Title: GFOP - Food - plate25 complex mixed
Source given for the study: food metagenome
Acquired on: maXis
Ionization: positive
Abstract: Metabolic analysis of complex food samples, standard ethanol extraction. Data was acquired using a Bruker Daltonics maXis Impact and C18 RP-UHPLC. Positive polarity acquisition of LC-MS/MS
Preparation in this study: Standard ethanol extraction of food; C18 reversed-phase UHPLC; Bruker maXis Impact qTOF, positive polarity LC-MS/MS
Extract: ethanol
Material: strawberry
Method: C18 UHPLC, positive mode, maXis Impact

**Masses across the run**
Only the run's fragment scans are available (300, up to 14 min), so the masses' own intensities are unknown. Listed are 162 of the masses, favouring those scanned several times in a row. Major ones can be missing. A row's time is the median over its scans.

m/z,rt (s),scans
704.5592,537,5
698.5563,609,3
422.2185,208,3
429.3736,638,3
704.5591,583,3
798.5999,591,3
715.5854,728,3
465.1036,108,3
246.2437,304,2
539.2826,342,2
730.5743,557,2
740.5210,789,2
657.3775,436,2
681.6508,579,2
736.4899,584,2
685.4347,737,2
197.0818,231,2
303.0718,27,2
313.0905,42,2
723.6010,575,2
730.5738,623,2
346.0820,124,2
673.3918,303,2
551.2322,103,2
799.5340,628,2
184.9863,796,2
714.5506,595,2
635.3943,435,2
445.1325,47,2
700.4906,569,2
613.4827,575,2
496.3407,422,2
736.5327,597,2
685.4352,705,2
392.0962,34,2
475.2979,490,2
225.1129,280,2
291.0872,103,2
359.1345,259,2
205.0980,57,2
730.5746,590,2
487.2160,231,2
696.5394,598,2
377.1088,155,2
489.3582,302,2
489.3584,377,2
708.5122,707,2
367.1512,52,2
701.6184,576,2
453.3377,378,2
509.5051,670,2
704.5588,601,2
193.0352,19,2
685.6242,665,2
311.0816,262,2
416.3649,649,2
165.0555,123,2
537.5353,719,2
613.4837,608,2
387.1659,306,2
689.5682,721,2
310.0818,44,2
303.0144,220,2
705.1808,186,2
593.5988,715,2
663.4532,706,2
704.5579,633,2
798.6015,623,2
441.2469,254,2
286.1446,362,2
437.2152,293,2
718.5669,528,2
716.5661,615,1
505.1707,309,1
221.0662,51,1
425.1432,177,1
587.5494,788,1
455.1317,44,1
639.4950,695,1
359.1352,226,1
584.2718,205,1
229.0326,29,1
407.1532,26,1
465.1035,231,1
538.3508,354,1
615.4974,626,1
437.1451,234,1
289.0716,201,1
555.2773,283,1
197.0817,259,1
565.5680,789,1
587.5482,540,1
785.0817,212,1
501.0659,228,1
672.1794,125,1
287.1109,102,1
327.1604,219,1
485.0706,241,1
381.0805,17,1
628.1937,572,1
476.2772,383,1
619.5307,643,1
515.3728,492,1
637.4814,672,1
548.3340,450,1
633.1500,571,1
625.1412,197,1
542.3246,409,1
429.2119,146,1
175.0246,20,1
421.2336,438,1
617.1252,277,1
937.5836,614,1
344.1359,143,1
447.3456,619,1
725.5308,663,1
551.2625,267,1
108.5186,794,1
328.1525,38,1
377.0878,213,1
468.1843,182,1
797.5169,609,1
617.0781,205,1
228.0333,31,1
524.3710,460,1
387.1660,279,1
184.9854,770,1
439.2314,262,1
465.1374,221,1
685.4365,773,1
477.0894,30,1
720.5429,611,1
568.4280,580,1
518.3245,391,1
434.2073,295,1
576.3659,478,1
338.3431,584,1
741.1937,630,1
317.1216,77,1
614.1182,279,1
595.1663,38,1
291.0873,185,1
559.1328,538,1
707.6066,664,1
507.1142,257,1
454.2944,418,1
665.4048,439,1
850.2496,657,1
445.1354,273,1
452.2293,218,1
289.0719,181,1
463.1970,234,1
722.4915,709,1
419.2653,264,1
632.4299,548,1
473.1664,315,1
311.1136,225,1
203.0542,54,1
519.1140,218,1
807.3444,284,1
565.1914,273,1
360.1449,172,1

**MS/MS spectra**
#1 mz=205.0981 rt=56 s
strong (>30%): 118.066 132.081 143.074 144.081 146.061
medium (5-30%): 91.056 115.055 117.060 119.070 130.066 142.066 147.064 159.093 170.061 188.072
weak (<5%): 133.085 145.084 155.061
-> C11H12N2O2, seen as [M+H]+. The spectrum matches Tryptophan, NC(Cc1c[nH]c2ccccc12)C(=O)O (MSI level 2). Belongs to Organoheterocyclic compounds > Indoles and derivatives.
Peak formulas, by exact mass:
188.072 = C11H10NO2+ (NH3 lost)
170.061 = C11H8NO+ (H2O + NH3 lost)
159.093 = C10H11N2+ tryptophan immonium
146.061 = C9H8NO+ (C2H5NO lost)
144.081 = C10H10N+ (CH3NO2 lost)
143.074 = C10H9N+•
142.066 = C10H8N+ (CH5NO2 lost)
132.081 = C9H10N+ from *Cc1c[nH]c2ccccc12
130.066 = C9H8N+ indolylmethyl (quinolinium)
118.066 = C8H8N+ from *c1c[nH]c2ccccc12
115.055 = C9H7+ (C2H6N2O2 lost)

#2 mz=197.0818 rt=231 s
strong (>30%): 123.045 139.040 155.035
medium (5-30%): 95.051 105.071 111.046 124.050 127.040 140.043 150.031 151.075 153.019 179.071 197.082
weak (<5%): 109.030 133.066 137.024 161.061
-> [M+H]+ of C10H12O4; a weak lead is 1-(2,4,6-trihydroxyphenyl)butan-1-one, CCCC(=O)c1c(O)cc(O)cc1O or something close to it. Class: Organooxygen compounds.
Peak formulas, by exact mass:
197.082 = precursor
179.071 = C10H11O3+ (H2O lost)
155.035 = C7H7O4+ (C3H6 lost)
153.019 = C7H5O4+ (C3H8 lost)
150.031 = C8H6O3+•
139.040 = C7H7O3+ (C3H6O lost)
137.024 = C7H5O3+ (C3H8O lost)
133.066 = C9H9O+ (CH2O2 + H2O lost)
127.040 = C6H7O3+ (C4H6O lost)
123.045 = C7H7O2+ (C3H6O2 lost)
105.071 = C8H9+ (C2H4O4 lost)
Ranked candidates for C10H12O4 [M+H]+:
1-(2,4,6-trihydroxyphenyl)butan-1-one, CCCC(=O)c1c(O)cc(O)cc1O: 0.43
2',4',5'-Trihydroxybutyrophenone, CCCC(=O)c1cc(O)c(O)cc1O: 0.17
1-(2,3,5-trihydroxyphenyl)butan-1-one, CCCC(=O)c1cc(O)cc(O)c1O: 0.03
1-(2,3,4-trihydroxyphenyl)butan-1-one, CCCC(=O)c1ccc(O)c(O)c1O: 0.03
something else: 0.34

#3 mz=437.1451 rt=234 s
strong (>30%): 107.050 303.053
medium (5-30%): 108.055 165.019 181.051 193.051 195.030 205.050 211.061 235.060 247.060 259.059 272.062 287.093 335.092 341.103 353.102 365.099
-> [M+H]+ of C21H24O10; a weak lead is Nothofagin, O=C(CCc1ccc(O)cc1)c1c(O)cc(O)c(C2OC(CO)C(O)C(O)C2O)c1O or something close to it. Class: Linear 1,3-diarylpropanoids.
Peak formulas, by exact mass:
353.102 = C20H17O6+
341.103 = C19H17O6+
335.092 = C20H15O5+
303.053 = C15H11O7+
287.093 = C16H15O5+
247.060 = C13H11O5+
211.061 = C10H11O5+
205.050 = C11H9O4+
195.030 = C9H7O5+
193.051 = C10H9O4+
181.051 = C9H9O4+
165.019 = C8H5O4+
107.050 = C7H7O+
Ranked candidates for C21H24O10 [M+H]+:
Nothofagin, O=C(CCc1ccc(O)cc1)c1c(O)cc(O)c(C2OC(CO)C(O)C(O)C2O)c1O: 0.45
Phloridzin, O=C(CCc1ccc(O)cc1)c1c(O)cc(O)cc1OC1OC(CO)C(O)C(O)C1O: 0.03
something else: 0.52

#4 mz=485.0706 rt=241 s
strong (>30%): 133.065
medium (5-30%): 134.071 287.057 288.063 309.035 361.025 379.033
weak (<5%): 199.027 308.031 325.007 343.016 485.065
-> [M+Na]+ of C21H18O12; a weak lead is Scutellarein-7-glucuronide, O=C(O)C1OC(Oc2cc3oc(-c4ccc(O)cc4)cc(=O)c3c(O)c2O)C(O)C(O)C1O or something close to it.
Peak formulas, by exact mass:
379.033 = C16H11O11+
287.057 = C15H11O6+
133.065 = C9H9O+
Ranked candidates for C21H18O12 [M+Na]+:
Scutellarein-7-glucuronide, O=C(O)C1OC(Oc2cc3oc(-c4ccc(O)cc4)cc(=O)c3c(O)c2O)C(O)C(O)C1O: 0.46
something else: 0.54

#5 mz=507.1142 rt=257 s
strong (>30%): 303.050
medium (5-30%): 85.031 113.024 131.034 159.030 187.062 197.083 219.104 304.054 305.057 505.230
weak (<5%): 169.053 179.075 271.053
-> [M+H]+ of C23H22O13; a weak lead is CCOC(=O)C1OC(Oc2c(-c3ccc(O)c(O)c3)oc3cc(O)cc(O)c3c2=O)C(O)C(O)C1O or something close to it. Class: Flavonoids.
Peak formulas, by exact mass:
303.050 = C15H11O7+
197.083 = C10H13O4+
187.062 = C8H11O5+
159.030 = C6H7O5+
131.034 = C5H7O4+
113.024 = C5H5O3+
Ranked candidates for C23H22O13 [M+H]+:
CCOC(=O)C1OC(Oc2c(-c3ccc(O)c(O)c3)oc3cc(O)cc(O)c3c2=O)C(O)C(O)C1O: 0.25
something else: 0.75

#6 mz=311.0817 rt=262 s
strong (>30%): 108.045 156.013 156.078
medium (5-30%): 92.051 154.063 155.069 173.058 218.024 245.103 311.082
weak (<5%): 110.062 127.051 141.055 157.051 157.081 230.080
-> Likely Sulfadimethoxine, COc1cc(NS(=O)(=O)c2ccc(N)cc2)nc(OC)n1 (C12H14N4O4S, [M+H]+). Class: Benzene and substituted derivatives.
Peak formulas, by exact mass:
311.082 = precursor
245.103 = C12H13N4O2+ (H2O2S lost)
218.024 = C6H8N3O4S+ from *S(=O)(=O)Nc1cc(OC)nc(OC)n1
156.078 = C6H10N3O2+ from *Nc1cc(OC)nc(OC)n1
156.013 = C6H6NO2S+ from *S(=O)(=O)c1ccc(N)cc1
154.063 = C6H8N3O2+ from *Nc1cc(OC)nc(OC)n1
141.055 = C7H9O3+
108.045 = C6H6NO+
92.051 = C6H6N+ from *c1ccc(N)cc1
Ranked candidates for C12H14N4O4S [M+H]+:
Sulfadimethoxine, COc1cc(NS(=O)(=O)c2ccc(N)cc2)nc(OC)n1: 0.79
sulphamoprine, COc1cc(OC)nc(NS(=O)(=O)c2ccc(N)cc2)n1: 0.09
Sulfadoxine, COc1ncnc(NS(=O)(=O)c2ccc(N)cc2)c1OC: 0.05
something else: 0.07

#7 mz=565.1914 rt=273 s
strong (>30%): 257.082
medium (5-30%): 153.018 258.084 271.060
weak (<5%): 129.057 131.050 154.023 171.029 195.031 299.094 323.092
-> [M+H]+ of C27H32O13; a weak lead is CC1OC(OCC2OC(Oc3cc(O)c4c(c3)OC(c3ccccc3)CC4=O)C(O)C(O)C2O)C(O)C(O)C1O or something close to it. Class: Flavonoids.
Peak formulas, by exact mass:
271.060 = C15H11O5+
257.082 = C15H13O4+
153.018 = C7H5O4+
Ranked candidates for C27H32O13 [M+H]+:
CC1OC(OCC2OC(Oc3cc(O)c4c(c3)OC(c3ccccc3)CC4=O)C(O)C(O)C2O)C(O)C(O)C1O: 0.24
Pinocembrin 7-rhamnosylglucoside, CC1OC(OC2C(Oc3cc(O)c4c(c3)OC(c3ccccc3)CC4=O)OC(CO)C(O)C2O)C(O)C(O)C1O: 0.17
CC1OC(OC2C(O)C(CO)OC(Oc3cc(O)c4c(c3)OC(c3ccccc3)CC4=O)C2O)C(O)C(O)C1O: 0.04
something else: 0.55

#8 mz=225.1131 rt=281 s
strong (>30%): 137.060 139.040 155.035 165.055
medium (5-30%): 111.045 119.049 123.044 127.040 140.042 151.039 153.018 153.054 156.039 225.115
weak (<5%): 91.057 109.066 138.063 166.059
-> [M+H]+ of C12H16O4; best candidate, uncertain: 2,4,6-trihydroxyphenylhexan-1-one, CCCCCC(=O)c1c(O)cc(O)cc1O. Class: Organooxygen compounds.
Peak formulas, by exact mass:
225.115 = precursor
165.055 = C9H9O3+ (C3H8O lost)
155.035 = C7H7O4+ (C5H10 lost)
153.018 = C7H5O4+ (C5H12 lost)
151.039 = C8H7O3+ (C4H10O lost)
139.040 = C7H7O3+ (C5H10O lost)
137.060 = C8H9O2+ (C4H8O2 lost)
127.040 = C6H7O3+ (C6H10O lost)
123.044 = C7H7O2+
119.049 = C8H7O+
111.045 = C6H7O2+
Ranked candidates for C12H16O4 [M+H]+:
2,4,6-trihydroxyphenylhexan-1-one, CCCCCC(=O)c1c(O)cc(O)cc1O: 0.62
something else: 0.38

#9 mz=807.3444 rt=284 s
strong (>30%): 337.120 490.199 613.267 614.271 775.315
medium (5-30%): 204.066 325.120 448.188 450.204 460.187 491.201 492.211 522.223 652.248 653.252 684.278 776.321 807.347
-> [M+H]+ of C41H50N4O13; a weak lead is C=CC1=C(C)C(Cc2[nH]c(C3c4[nH]c(Cc5[nH]c(C=O)c(C)c5CCOC5OC(CO)C(O)C(O)C5O)c(C)c4C(=O)C3C(=O)OC)c(CCC(=O)O)c2C)NC1=O or something close to it. Class: Tetrapyrroles and derivatives.
Peak formulas, by exact mass:
807.347 = precursor
684.278 = C34H42N3O12+
653.252 = C32H37N4O11+
522.223 = C22H36NO13+
492.211 = C21H34NO12+
490.199 = C27H28N3O6+
460.187 = C26H26N3O5+
450.204 = C25H28N3O5+
448.188 = C25H26N3O5+
325.120 = C18H17N2O4+
204.066 = C11H10NO3+

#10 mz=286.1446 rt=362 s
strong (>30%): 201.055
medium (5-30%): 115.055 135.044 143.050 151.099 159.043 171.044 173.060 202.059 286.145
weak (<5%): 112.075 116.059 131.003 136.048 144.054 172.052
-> [M+H]+ of Piperine (C17H19NO3); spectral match. O=C(C=CC=Cc1ccc2c(c1)OCO2)N1CCCCC1 Stereochemistry is not determined. (Alkaloids and derivatives).
Peak formulas, by exact mass:
286.145 = precursor
201.055 = C12H9O3+ from *C(=O)C=CC=Cc1ccc2c(c1)OCO2
173.060 = C11H9O2+ from *C=CC=Cc1ccc2c(c1)OCO2
171.044 = C11H7O2+
143.050 = C10H7O+
135.044 = C8H7O2+
115.055 = C9H7+

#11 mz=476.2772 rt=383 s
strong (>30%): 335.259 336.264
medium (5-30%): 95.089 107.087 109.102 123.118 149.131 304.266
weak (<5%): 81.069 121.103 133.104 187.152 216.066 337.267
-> Lipid: LPE 18:3 (C23H42NO7P, [M+H]+).
Peak formulas, by exact mass:
335.259 = C21H35O3+
304.266 = C20H34NO+
123.118 = C9H15+
109.102 = C8H13+
107.087 = C8H11+

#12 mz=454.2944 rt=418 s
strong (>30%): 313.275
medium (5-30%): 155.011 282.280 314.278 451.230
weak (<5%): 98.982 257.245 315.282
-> lysophosphatidylethanolamine; LPE 16:0; C21H44NO7P; [M+H]+. The spectrum gives chain length, not branching or attachment site.
Peak formulas, by exact mass:
313.275 = C19H37O3+
282.280 = C18H36NO+
155.011 = C3H8O5P+

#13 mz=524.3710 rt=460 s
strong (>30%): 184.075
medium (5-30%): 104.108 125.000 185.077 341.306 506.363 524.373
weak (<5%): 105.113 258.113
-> [M+H]+ of LPC 18:0, C26H54NO7P (rule-based lipid annotation).
Peak formulas, by exact mass:
524.373 = precursor
506.363 = C26H53NO6P+ (H2O lost)
341.306 = C21H41O3+
184.075 = C5H15NO4P+
125.000 = C2H6O4P+
104.108 = C5H14NO+

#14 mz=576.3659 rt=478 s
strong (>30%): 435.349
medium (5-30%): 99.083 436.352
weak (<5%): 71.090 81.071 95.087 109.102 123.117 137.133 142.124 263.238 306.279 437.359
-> Level 3: PE 24:2 | C29H54NO8P | [M+H]+.
Peak formulas, by exact mass:
435.349 = C27H47O4+
306.279 = C20H36NO+
263.238 = C18H31O+
123.117 = C9H15+

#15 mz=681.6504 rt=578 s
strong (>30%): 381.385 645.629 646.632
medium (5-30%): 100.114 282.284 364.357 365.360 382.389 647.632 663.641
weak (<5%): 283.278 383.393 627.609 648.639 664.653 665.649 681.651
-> [M+H]+ of C42H84N2O4; a weak lead is CCCCCCC(O)CCCCCCCCCCC(=O)NCCCCCCNC(=O)CCCCCCCCCCC(O)CCCCCC or something close to it. Class: Fatty Acyls.
Peak formulas, by exact mass:
681.651 = precursor
663.641 = C42H83N2O3+ (H2O lost)
645.629 = C42H81N2O2+ (2 H2O lost)
381.385 = C24H49N2O+
364.357 = C24H46NO+

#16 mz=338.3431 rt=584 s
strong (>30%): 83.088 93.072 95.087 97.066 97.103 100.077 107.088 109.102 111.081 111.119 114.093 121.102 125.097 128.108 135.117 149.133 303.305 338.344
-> A weak lead: FA 22:1 amide, C22H43NO, [M+H]+.
Peak formulas, by exact mass:
338.344 = precursor
303.305 = C22H39+ (H2O + NH3 lost)
149.133 = C11H17+
135.117 = C10H15+
128.108 = C7H14NO+
125.097 = C8H13O+
121.102 = C9H13+
114.093 = C6H12NO+
111.081 = C7H11O+
109.102 = C8H13+
100.077 = C5H10NO+
97.103 = C7H13+
95.087 = C7H11+

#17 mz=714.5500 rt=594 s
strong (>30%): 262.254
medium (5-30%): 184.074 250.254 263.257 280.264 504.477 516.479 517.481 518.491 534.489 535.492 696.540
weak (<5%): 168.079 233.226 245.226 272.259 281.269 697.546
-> A weak lead: HexCer 34:2;O3, C40H75NO9, [M+H]+.
Peak formulas, by exact mass:
696.540 = C40H74NO8+ (H2O lost)
534.489 = C34H64NO3+
516.479 = C34H62NO2+
280.264 = C18H34NO+
272.259 = C16H34NO2+
262.254 = C18H32N+
250.254 = C17H32N+
245.226 = C18H29+

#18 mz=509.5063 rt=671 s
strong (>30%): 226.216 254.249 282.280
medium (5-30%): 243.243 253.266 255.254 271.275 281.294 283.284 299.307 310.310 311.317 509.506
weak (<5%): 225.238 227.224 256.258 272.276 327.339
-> [M+H]+ of C32H64N2O2; a weak lead is N-[2-(tetradecanoylamino)ethyl]hexadecanamide, CCCCCCCCCCCCCCCC(=O)NCCNC(=O)CCCCCCCCCCCCC or something close to it. Class: Fatty Acyls.
Peak formulas, by exact mass:
509.506 = precursor
310.310 = C20H40NO+
299.307 = C18H39N2O+
282.280 = C18H36NO+
271.275 = C16H35N2O+
254.249 = C16H32NO+
253.266 = C16H33N2+
243.243 = C14H31N2O+
226.216 = C14H28NO+

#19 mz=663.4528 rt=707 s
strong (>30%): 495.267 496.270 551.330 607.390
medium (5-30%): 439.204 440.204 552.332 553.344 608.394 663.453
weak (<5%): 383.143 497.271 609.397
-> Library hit: Tris(2,4-di-tert-butylphenyl)phosphate; C42H63O4P; [M+H]+; CC(C)(C)c1ccc(OP(=O)(Oc2ccc(C(C)(C)C)cc2C(C)(C)C)Oc2ccc(C(C)(C)C)cc2C(C)(C)C)c(C(C)(C)C)c1. Belongs to Organic acids and derivatives / Organic phosphoric acids and derivatives.
Peak formulas, by exact mass:
663.453 = precursor
551.330 = C34H48O4P+
495.267 = C30H40O4P+
439.204 = C26H32O4P+
383.143 = C22H24O4P+

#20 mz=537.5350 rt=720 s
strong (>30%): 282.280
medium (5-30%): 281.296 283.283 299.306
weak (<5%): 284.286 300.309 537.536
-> [M+H]+ of C34H68N2O2; a weak lead is N-[2-(hexadecanoylamino)ethyl]hexadecanamide, CCCCCCCCCCCCCCCC(=O)NCCNC(=O)CCCCCCCCCCCCCCC or something close to it. Class: Fatty Acyls.
Peak formulas, by exact mass:
537.536 = precursor
299.306 = C18H39N2O+
282.280 = C18H36NO+
281.296 = C18H37N2+

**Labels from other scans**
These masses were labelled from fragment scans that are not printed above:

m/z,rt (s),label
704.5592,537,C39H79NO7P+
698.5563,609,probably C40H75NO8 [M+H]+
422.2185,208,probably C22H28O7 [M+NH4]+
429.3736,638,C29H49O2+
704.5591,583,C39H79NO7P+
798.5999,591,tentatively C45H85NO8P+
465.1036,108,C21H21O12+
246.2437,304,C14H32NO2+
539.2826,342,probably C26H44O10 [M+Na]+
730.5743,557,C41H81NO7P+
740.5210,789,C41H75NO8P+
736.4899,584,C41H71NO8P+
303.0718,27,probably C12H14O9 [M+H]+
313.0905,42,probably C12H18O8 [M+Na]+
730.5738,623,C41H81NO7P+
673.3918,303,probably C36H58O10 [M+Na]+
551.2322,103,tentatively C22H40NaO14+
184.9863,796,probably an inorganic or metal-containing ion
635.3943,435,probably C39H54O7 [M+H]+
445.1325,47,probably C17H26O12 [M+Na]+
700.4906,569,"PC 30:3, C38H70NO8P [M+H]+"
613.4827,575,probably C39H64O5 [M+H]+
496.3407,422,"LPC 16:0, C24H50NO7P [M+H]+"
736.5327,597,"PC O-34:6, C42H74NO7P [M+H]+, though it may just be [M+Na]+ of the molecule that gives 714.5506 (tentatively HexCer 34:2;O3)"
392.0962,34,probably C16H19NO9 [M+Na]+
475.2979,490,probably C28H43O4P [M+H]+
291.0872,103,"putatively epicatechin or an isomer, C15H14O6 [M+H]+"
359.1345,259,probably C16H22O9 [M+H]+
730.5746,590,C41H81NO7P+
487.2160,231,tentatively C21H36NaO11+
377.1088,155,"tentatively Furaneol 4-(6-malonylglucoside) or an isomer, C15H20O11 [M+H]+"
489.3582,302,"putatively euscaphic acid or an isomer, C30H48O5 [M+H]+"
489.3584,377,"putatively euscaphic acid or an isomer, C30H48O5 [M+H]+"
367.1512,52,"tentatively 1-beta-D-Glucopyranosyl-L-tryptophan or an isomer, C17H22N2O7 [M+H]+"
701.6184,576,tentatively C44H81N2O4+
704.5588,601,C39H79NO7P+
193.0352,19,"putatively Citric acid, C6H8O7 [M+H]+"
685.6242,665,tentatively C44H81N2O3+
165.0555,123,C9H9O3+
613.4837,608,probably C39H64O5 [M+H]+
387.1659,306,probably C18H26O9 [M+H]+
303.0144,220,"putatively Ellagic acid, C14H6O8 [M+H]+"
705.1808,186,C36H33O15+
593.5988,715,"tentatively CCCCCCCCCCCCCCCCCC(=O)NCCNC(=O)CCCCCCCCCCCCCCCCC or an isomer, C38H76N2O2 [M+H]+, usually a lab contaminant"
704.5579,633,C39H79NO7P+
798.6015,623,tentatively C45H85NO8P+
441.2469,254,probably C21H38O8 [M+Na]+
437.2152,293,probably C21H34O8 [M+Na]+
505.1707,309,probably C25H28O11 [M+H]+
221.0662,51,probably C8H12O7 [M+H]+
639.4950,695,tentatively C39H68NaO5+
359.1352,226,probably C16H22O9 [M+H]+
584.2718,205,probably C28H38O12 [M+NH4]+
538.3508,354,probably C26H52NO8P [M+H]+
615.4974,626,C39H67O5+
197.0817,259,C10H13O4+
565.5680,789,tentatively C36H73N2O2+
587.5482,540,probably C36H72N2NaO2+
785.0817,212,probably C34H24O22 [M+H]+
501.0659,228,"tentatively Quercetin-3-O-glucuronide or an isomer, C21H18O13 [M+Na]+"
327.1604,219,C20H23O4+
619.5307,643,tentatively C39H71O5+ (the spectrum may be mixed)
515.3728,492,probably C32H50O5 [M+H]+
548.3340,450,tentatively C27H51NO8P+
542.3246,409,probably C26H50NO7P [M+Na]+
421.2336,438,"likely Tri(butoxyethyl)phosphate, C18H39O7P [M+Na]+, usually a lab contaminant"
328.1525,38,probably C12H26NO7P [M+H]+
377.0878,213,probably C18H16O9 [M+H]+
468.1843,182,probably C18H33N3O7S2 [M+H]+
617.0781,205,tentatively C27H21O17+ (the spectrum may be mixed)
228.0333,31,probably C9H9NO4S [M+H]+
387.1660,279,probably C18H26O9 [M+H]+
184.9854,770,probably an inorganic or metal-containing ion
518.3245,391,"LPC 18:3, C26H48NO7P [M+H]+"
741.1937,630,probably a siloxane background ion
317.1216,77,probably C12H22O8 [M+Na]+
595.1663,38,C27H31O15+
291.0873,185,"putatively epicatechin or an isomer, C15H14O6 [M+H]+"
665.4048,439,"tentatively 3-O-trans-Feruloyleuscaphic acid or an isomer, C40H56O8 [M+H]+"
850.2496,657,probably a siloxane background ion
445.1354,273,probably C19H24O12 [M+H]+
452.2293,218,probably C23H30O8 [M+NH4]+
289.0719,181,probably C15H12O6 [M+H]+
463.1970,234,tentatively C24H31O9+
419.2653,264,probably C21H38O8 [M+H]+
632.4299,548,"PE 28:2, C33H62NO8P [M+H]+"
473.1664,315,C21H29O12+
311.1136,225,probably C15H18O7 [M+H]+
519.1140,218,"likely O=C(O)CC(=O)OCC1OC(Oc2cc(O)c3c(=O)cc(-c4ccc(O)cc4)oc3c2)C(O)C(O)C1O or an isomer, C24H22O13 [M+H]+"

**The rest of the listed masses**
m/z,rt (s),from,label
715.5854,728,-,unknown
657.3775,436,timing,probably [M+Na]+ of the molecule that gives 635.3943 (C39H54O7)
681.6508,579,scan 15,"tentatively CCCCCCC(O)CCCCCCCCCCC(=O)NCCCCCCNC(=O)CCCCCCCCCCC(O)CCCCCC or an isomer, C42H84N2O4 [M+H]+, usually a lab contaminant"
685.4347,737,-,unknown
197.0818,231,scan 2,"tentatively 1-(2,4,6-trihydroxyphenyl)butan-1-one or an isomer, C10H12O4 [M+H]+"
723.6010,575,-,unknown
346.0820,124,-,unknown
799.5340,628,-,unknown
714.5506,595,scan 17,"tentatively HexCer 34:2;O3, C40H75NO9 [M+H]+"
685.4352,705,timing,"probably [M+Na]+ of the molecule that gives 663.4532 (putatively Tris(2,4-di-tert-butylphenyl)phosphate), usually a lab contaminant"
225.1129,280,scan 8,"tentatively 2,4,6-trihydroxyphenylhexan-1-one, C12H16O4 [M+H]+"
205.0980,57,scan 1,"putatively Tryptophan, C11H12N2O2 [M+H]+"
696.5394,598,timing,probably [M+H-H2O]+ of the molecule that gives 714.5506 (tentatively HexCer 34:2;O3)
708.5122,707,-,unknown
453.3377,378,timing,probably [M+H-2H2O]+ of the molecule that gives 489.3584 (putatively euscaphic acid or an isomer)
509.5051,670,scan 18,"tentatively N-[2-(tetradecanoylamino)ethyl]hexadecanamide or an isomer, C32H64N2O2 [M+H]+, usually a lab contaminant"
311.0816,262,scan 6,"likely Sulfadimethoxine, C12H14N4O4S [M+H]+, often an added standard"
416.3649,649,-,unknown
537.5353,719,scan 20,"tentatively N-[2-(hexadecanoylamino)ethyl]hexadecanamide or an isomer, C34H68N2O2 [M+H]+, usually a lab contaminant"
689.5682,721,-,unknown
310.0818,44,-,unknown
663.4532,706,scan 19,"putatively Tris(2,4-di-tert-butylphenyl)phosphate, C42H63O4P [M+H]+, usually a lab contaminant"
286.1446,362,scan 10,"putatively Piperine, C17H19NO3 [M+H]+"
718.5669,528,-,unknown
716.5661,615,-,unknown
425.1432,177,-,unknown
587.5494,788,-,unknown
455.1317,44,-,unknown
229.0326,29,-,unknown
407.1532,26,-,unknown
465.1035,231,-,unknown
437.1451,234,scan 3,"tentatively Nothofagin or an isomer, C21H24O10 [M+H]+"
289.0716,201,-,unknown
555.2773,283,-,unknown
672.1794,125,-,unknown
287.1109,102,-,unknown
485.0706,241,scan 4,"tentatively Scutellarein-7-glucuronide or an isomer, C21H18O12 [M+Na]+"
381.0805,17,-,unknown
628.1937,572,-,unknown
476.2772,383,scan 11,"LPE 18:3, C23H42NO7P [M+H]+"
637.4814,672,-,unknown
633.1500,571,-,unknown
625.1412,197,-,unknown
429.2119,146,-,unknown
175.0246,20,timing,probably [M+H-H2O]+ of the molecule that gives 193.0352 (putatively Citric acid)
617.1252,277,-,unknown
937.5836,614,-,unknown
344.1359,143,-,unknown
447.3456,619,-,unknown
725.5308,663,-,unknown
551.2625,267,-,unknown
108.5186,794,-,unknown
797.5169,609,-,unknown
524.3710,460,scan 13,"LPC 18:0, C26H54NO7P [M+H]+"
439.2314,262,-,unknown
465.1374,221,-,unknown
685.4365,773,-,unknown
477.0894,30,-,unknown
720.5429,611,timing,probably [M+Na]+ of the molecule that gives 698.5563 (C40H75NO8)
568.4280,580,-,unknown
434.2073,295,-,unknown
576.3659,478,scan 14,"PE 24:2, C29H54NO8P [M+H]+"
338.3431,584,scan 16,"tentatively FA 22:1 amide, C22H43NO [M+H]+, usually a lab contaminant"
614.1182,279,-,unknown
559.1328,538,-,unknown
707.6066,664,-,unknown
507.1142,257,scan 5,"tentatively CCOC(=O)C1OC(Oc2c(-c3ccc(O)c(O)c3)oc3cc(O)cc(O)c3c2=O)C(O)C(O)C1O or an isomer, C23H22O13 [M+H]+"
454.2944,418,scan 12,"LPE 16:0, C21H44NO7P [M+H]+"
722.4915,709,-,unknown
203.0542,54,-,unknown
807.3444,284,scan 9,"tentatively C=CC1=C(C)C(Cc2[nH]c(C3c4[nH]c(Cc5[nH]c(C=O)c(C)c5CCOC5OC(CO)C(O)C(O)C5O)c(C)c4C(=O)C3C(=O)OC)c(CCC(=O)O)c2C)NC1=O or an isomer, C41H50N4O13 [M+H]+"
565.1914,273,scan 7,"tentatively CC1OC(OCC2OC(Oc3cc(O)c4c(c3)OC(c3ccccc3)CC4=O)C(O)C(O)C2O)C(O)C(O)C1O or an isomer, C27H32O13 [M+H]+"
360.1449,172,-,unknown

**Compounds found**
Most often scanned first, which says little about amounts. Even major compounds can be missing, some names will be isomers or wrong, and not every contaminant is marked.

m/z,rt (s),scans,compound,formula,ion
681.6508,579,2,"tentatively CCCCCCC(O)CCCCCCCCCCC(=O)NCCCCCCNC(=O)CCCCCCCCCCC(O)CCCCCC or an isomer, usually a lab contaminant",C42H84N2O4,[M+H]+
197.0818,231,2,"tentatively 1-(2,4,6-trihydroxyphenyl)butan-1-one or an isomer",C10H12O4,[M+H]+
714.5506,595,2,tentatively HexCer 34:2;O3,C40H75NO9,[M+H]+
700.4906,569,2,PC 30:3,C38H70NO8P,[M+H]+
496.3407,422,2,LPC 16:0,C24H50NO7P,[M+H]+
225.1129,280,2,"tentatively 2,4,6-trihydroxyphenylhexan-1-one",C12H16O4,[M+H]+
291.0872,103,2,putatively epicatechin or an isomer,C15H14O6,[M+H]+
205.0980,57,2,putatively Tryptophan,C11H12N2O2,[M+H]+
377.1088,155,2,tentatively Furaneol 4-(6-malonylglucoside) or an isomer,C15H20O11,[M+H]+
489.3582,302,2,putatively euscaphic acid or an isomer,C30H48O5,[M+H]+
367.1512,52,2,tentatively 1-beta-D-Glucopyranosyl-L-tryptophan or an isomer,C17H22N2O7,[M+H]+
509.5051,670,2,"tentatively N-[2-(tetradecanoylamino)ethyl]hexadecanamide or an isomer, usually a lab contaminant",C32H64N2O2,[M+H]+
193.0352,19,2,putatively Citric acid,C6H8O7,[M+H]+
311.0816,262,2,"likely Sulfadimethoxine, often an added standard",C12H14N4O4S,[M+H]+
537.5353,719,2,"tentatively N-[2-(hexadecanoylamino)ethyl]hexadecanamide or an isomer, usually a lab contaminant",C34H68N2O2,[M+H]+
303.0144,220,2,putatively Ellagic acid,C14H6O8,[M+H]+
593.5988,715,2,"tentatively CCCCCCCCCCCCCCCCCC(=O)NCCNC(=O)CCCCCCCCCCCCCCCCC or an isomer, usually a lab contaminant",C38H76N2O2,[M+H]+
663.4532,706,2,"putatively Tris(2,4-di-tert-butylphenyl)phosphate, usually a lab contaminant",C42H63O4P,[M+H]+
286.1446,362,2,putatively Piperine,C17H19NO3,[M+H]+
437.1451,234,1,tentatively Nothofagin or an isomer,C21H24O10,[M+H]+
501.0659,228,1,tentatively Quercetin-3-O-glucuronide or an isomer,C21H18O13,[M+Na]+
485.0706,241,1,tentatively Scutellarein-7-glucuronide or an isomer,C21H18O12,[M+Na]+
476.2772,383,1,LPE 18:3,C23H42NO7P,[M+H]+
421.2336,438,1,"likely Tri(butoxyethyl)phosphate, usually a lab contaminant",C18H39O7P,[M+Na]+
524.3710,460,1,LPC 18:0,C26H54NO7P,[M+H]+
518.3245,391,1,LPC 18:3,C26H48NO7P,[M+H]+
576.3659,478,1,PE 24:2,C29H54NO8P,[M+H]+
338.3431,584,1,"tentatively FA 22:1 amide, usually a lab contaminant",C22H43NO,[M+H]+
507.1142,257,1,tentatively CCOC(=O)C1OC(Oc2c(-c3ccc(O)c(O)c3)oc3cc(O)cc(O)c3c2=O)C(O)C(O)C1O or an isomer,C23H22O13,[M+H]+
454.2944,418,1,LPE 16:0,C21H44NO7P,[M+H]+
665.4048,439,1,tentatively 3-O-trans-Feruloyleuscaphic acid or an isomer,C40H56O8,[M+H]+
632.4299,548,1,PE 28:2,C33H62NO8P,[M+H]+
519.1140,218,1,likely O=C(O)CC(=O)OCC1OC(Oc2cc(O)c3c(=O)cc(-c4ccc(O)cc4)oc3c2)C(O)C(O)C1O or an isomer,C24H22O13,[M+H]+
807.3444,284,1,tentatively C=CC1=C(C)C(Cc2[nH]c(C3c4[nH]c(Cc5[nH]c(C=O)c(C)c5CCOC5OC(CO)C(O)C(O)C5O)c(C)c4C(=O)C3C(=O)OC)c(CCC(=O)O)c2C)NC1=O or an isomer,C41H50N4O13,[M+H]+
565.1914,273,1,tentatively CC1OC(OCC2OC(Oc3cc(O)c4c(c3)OC(c3ccccc3)CC4=O)C(O)C(O)C2O)C(O)C(O)C1O or an isomer,C27H32O13,[M+H]+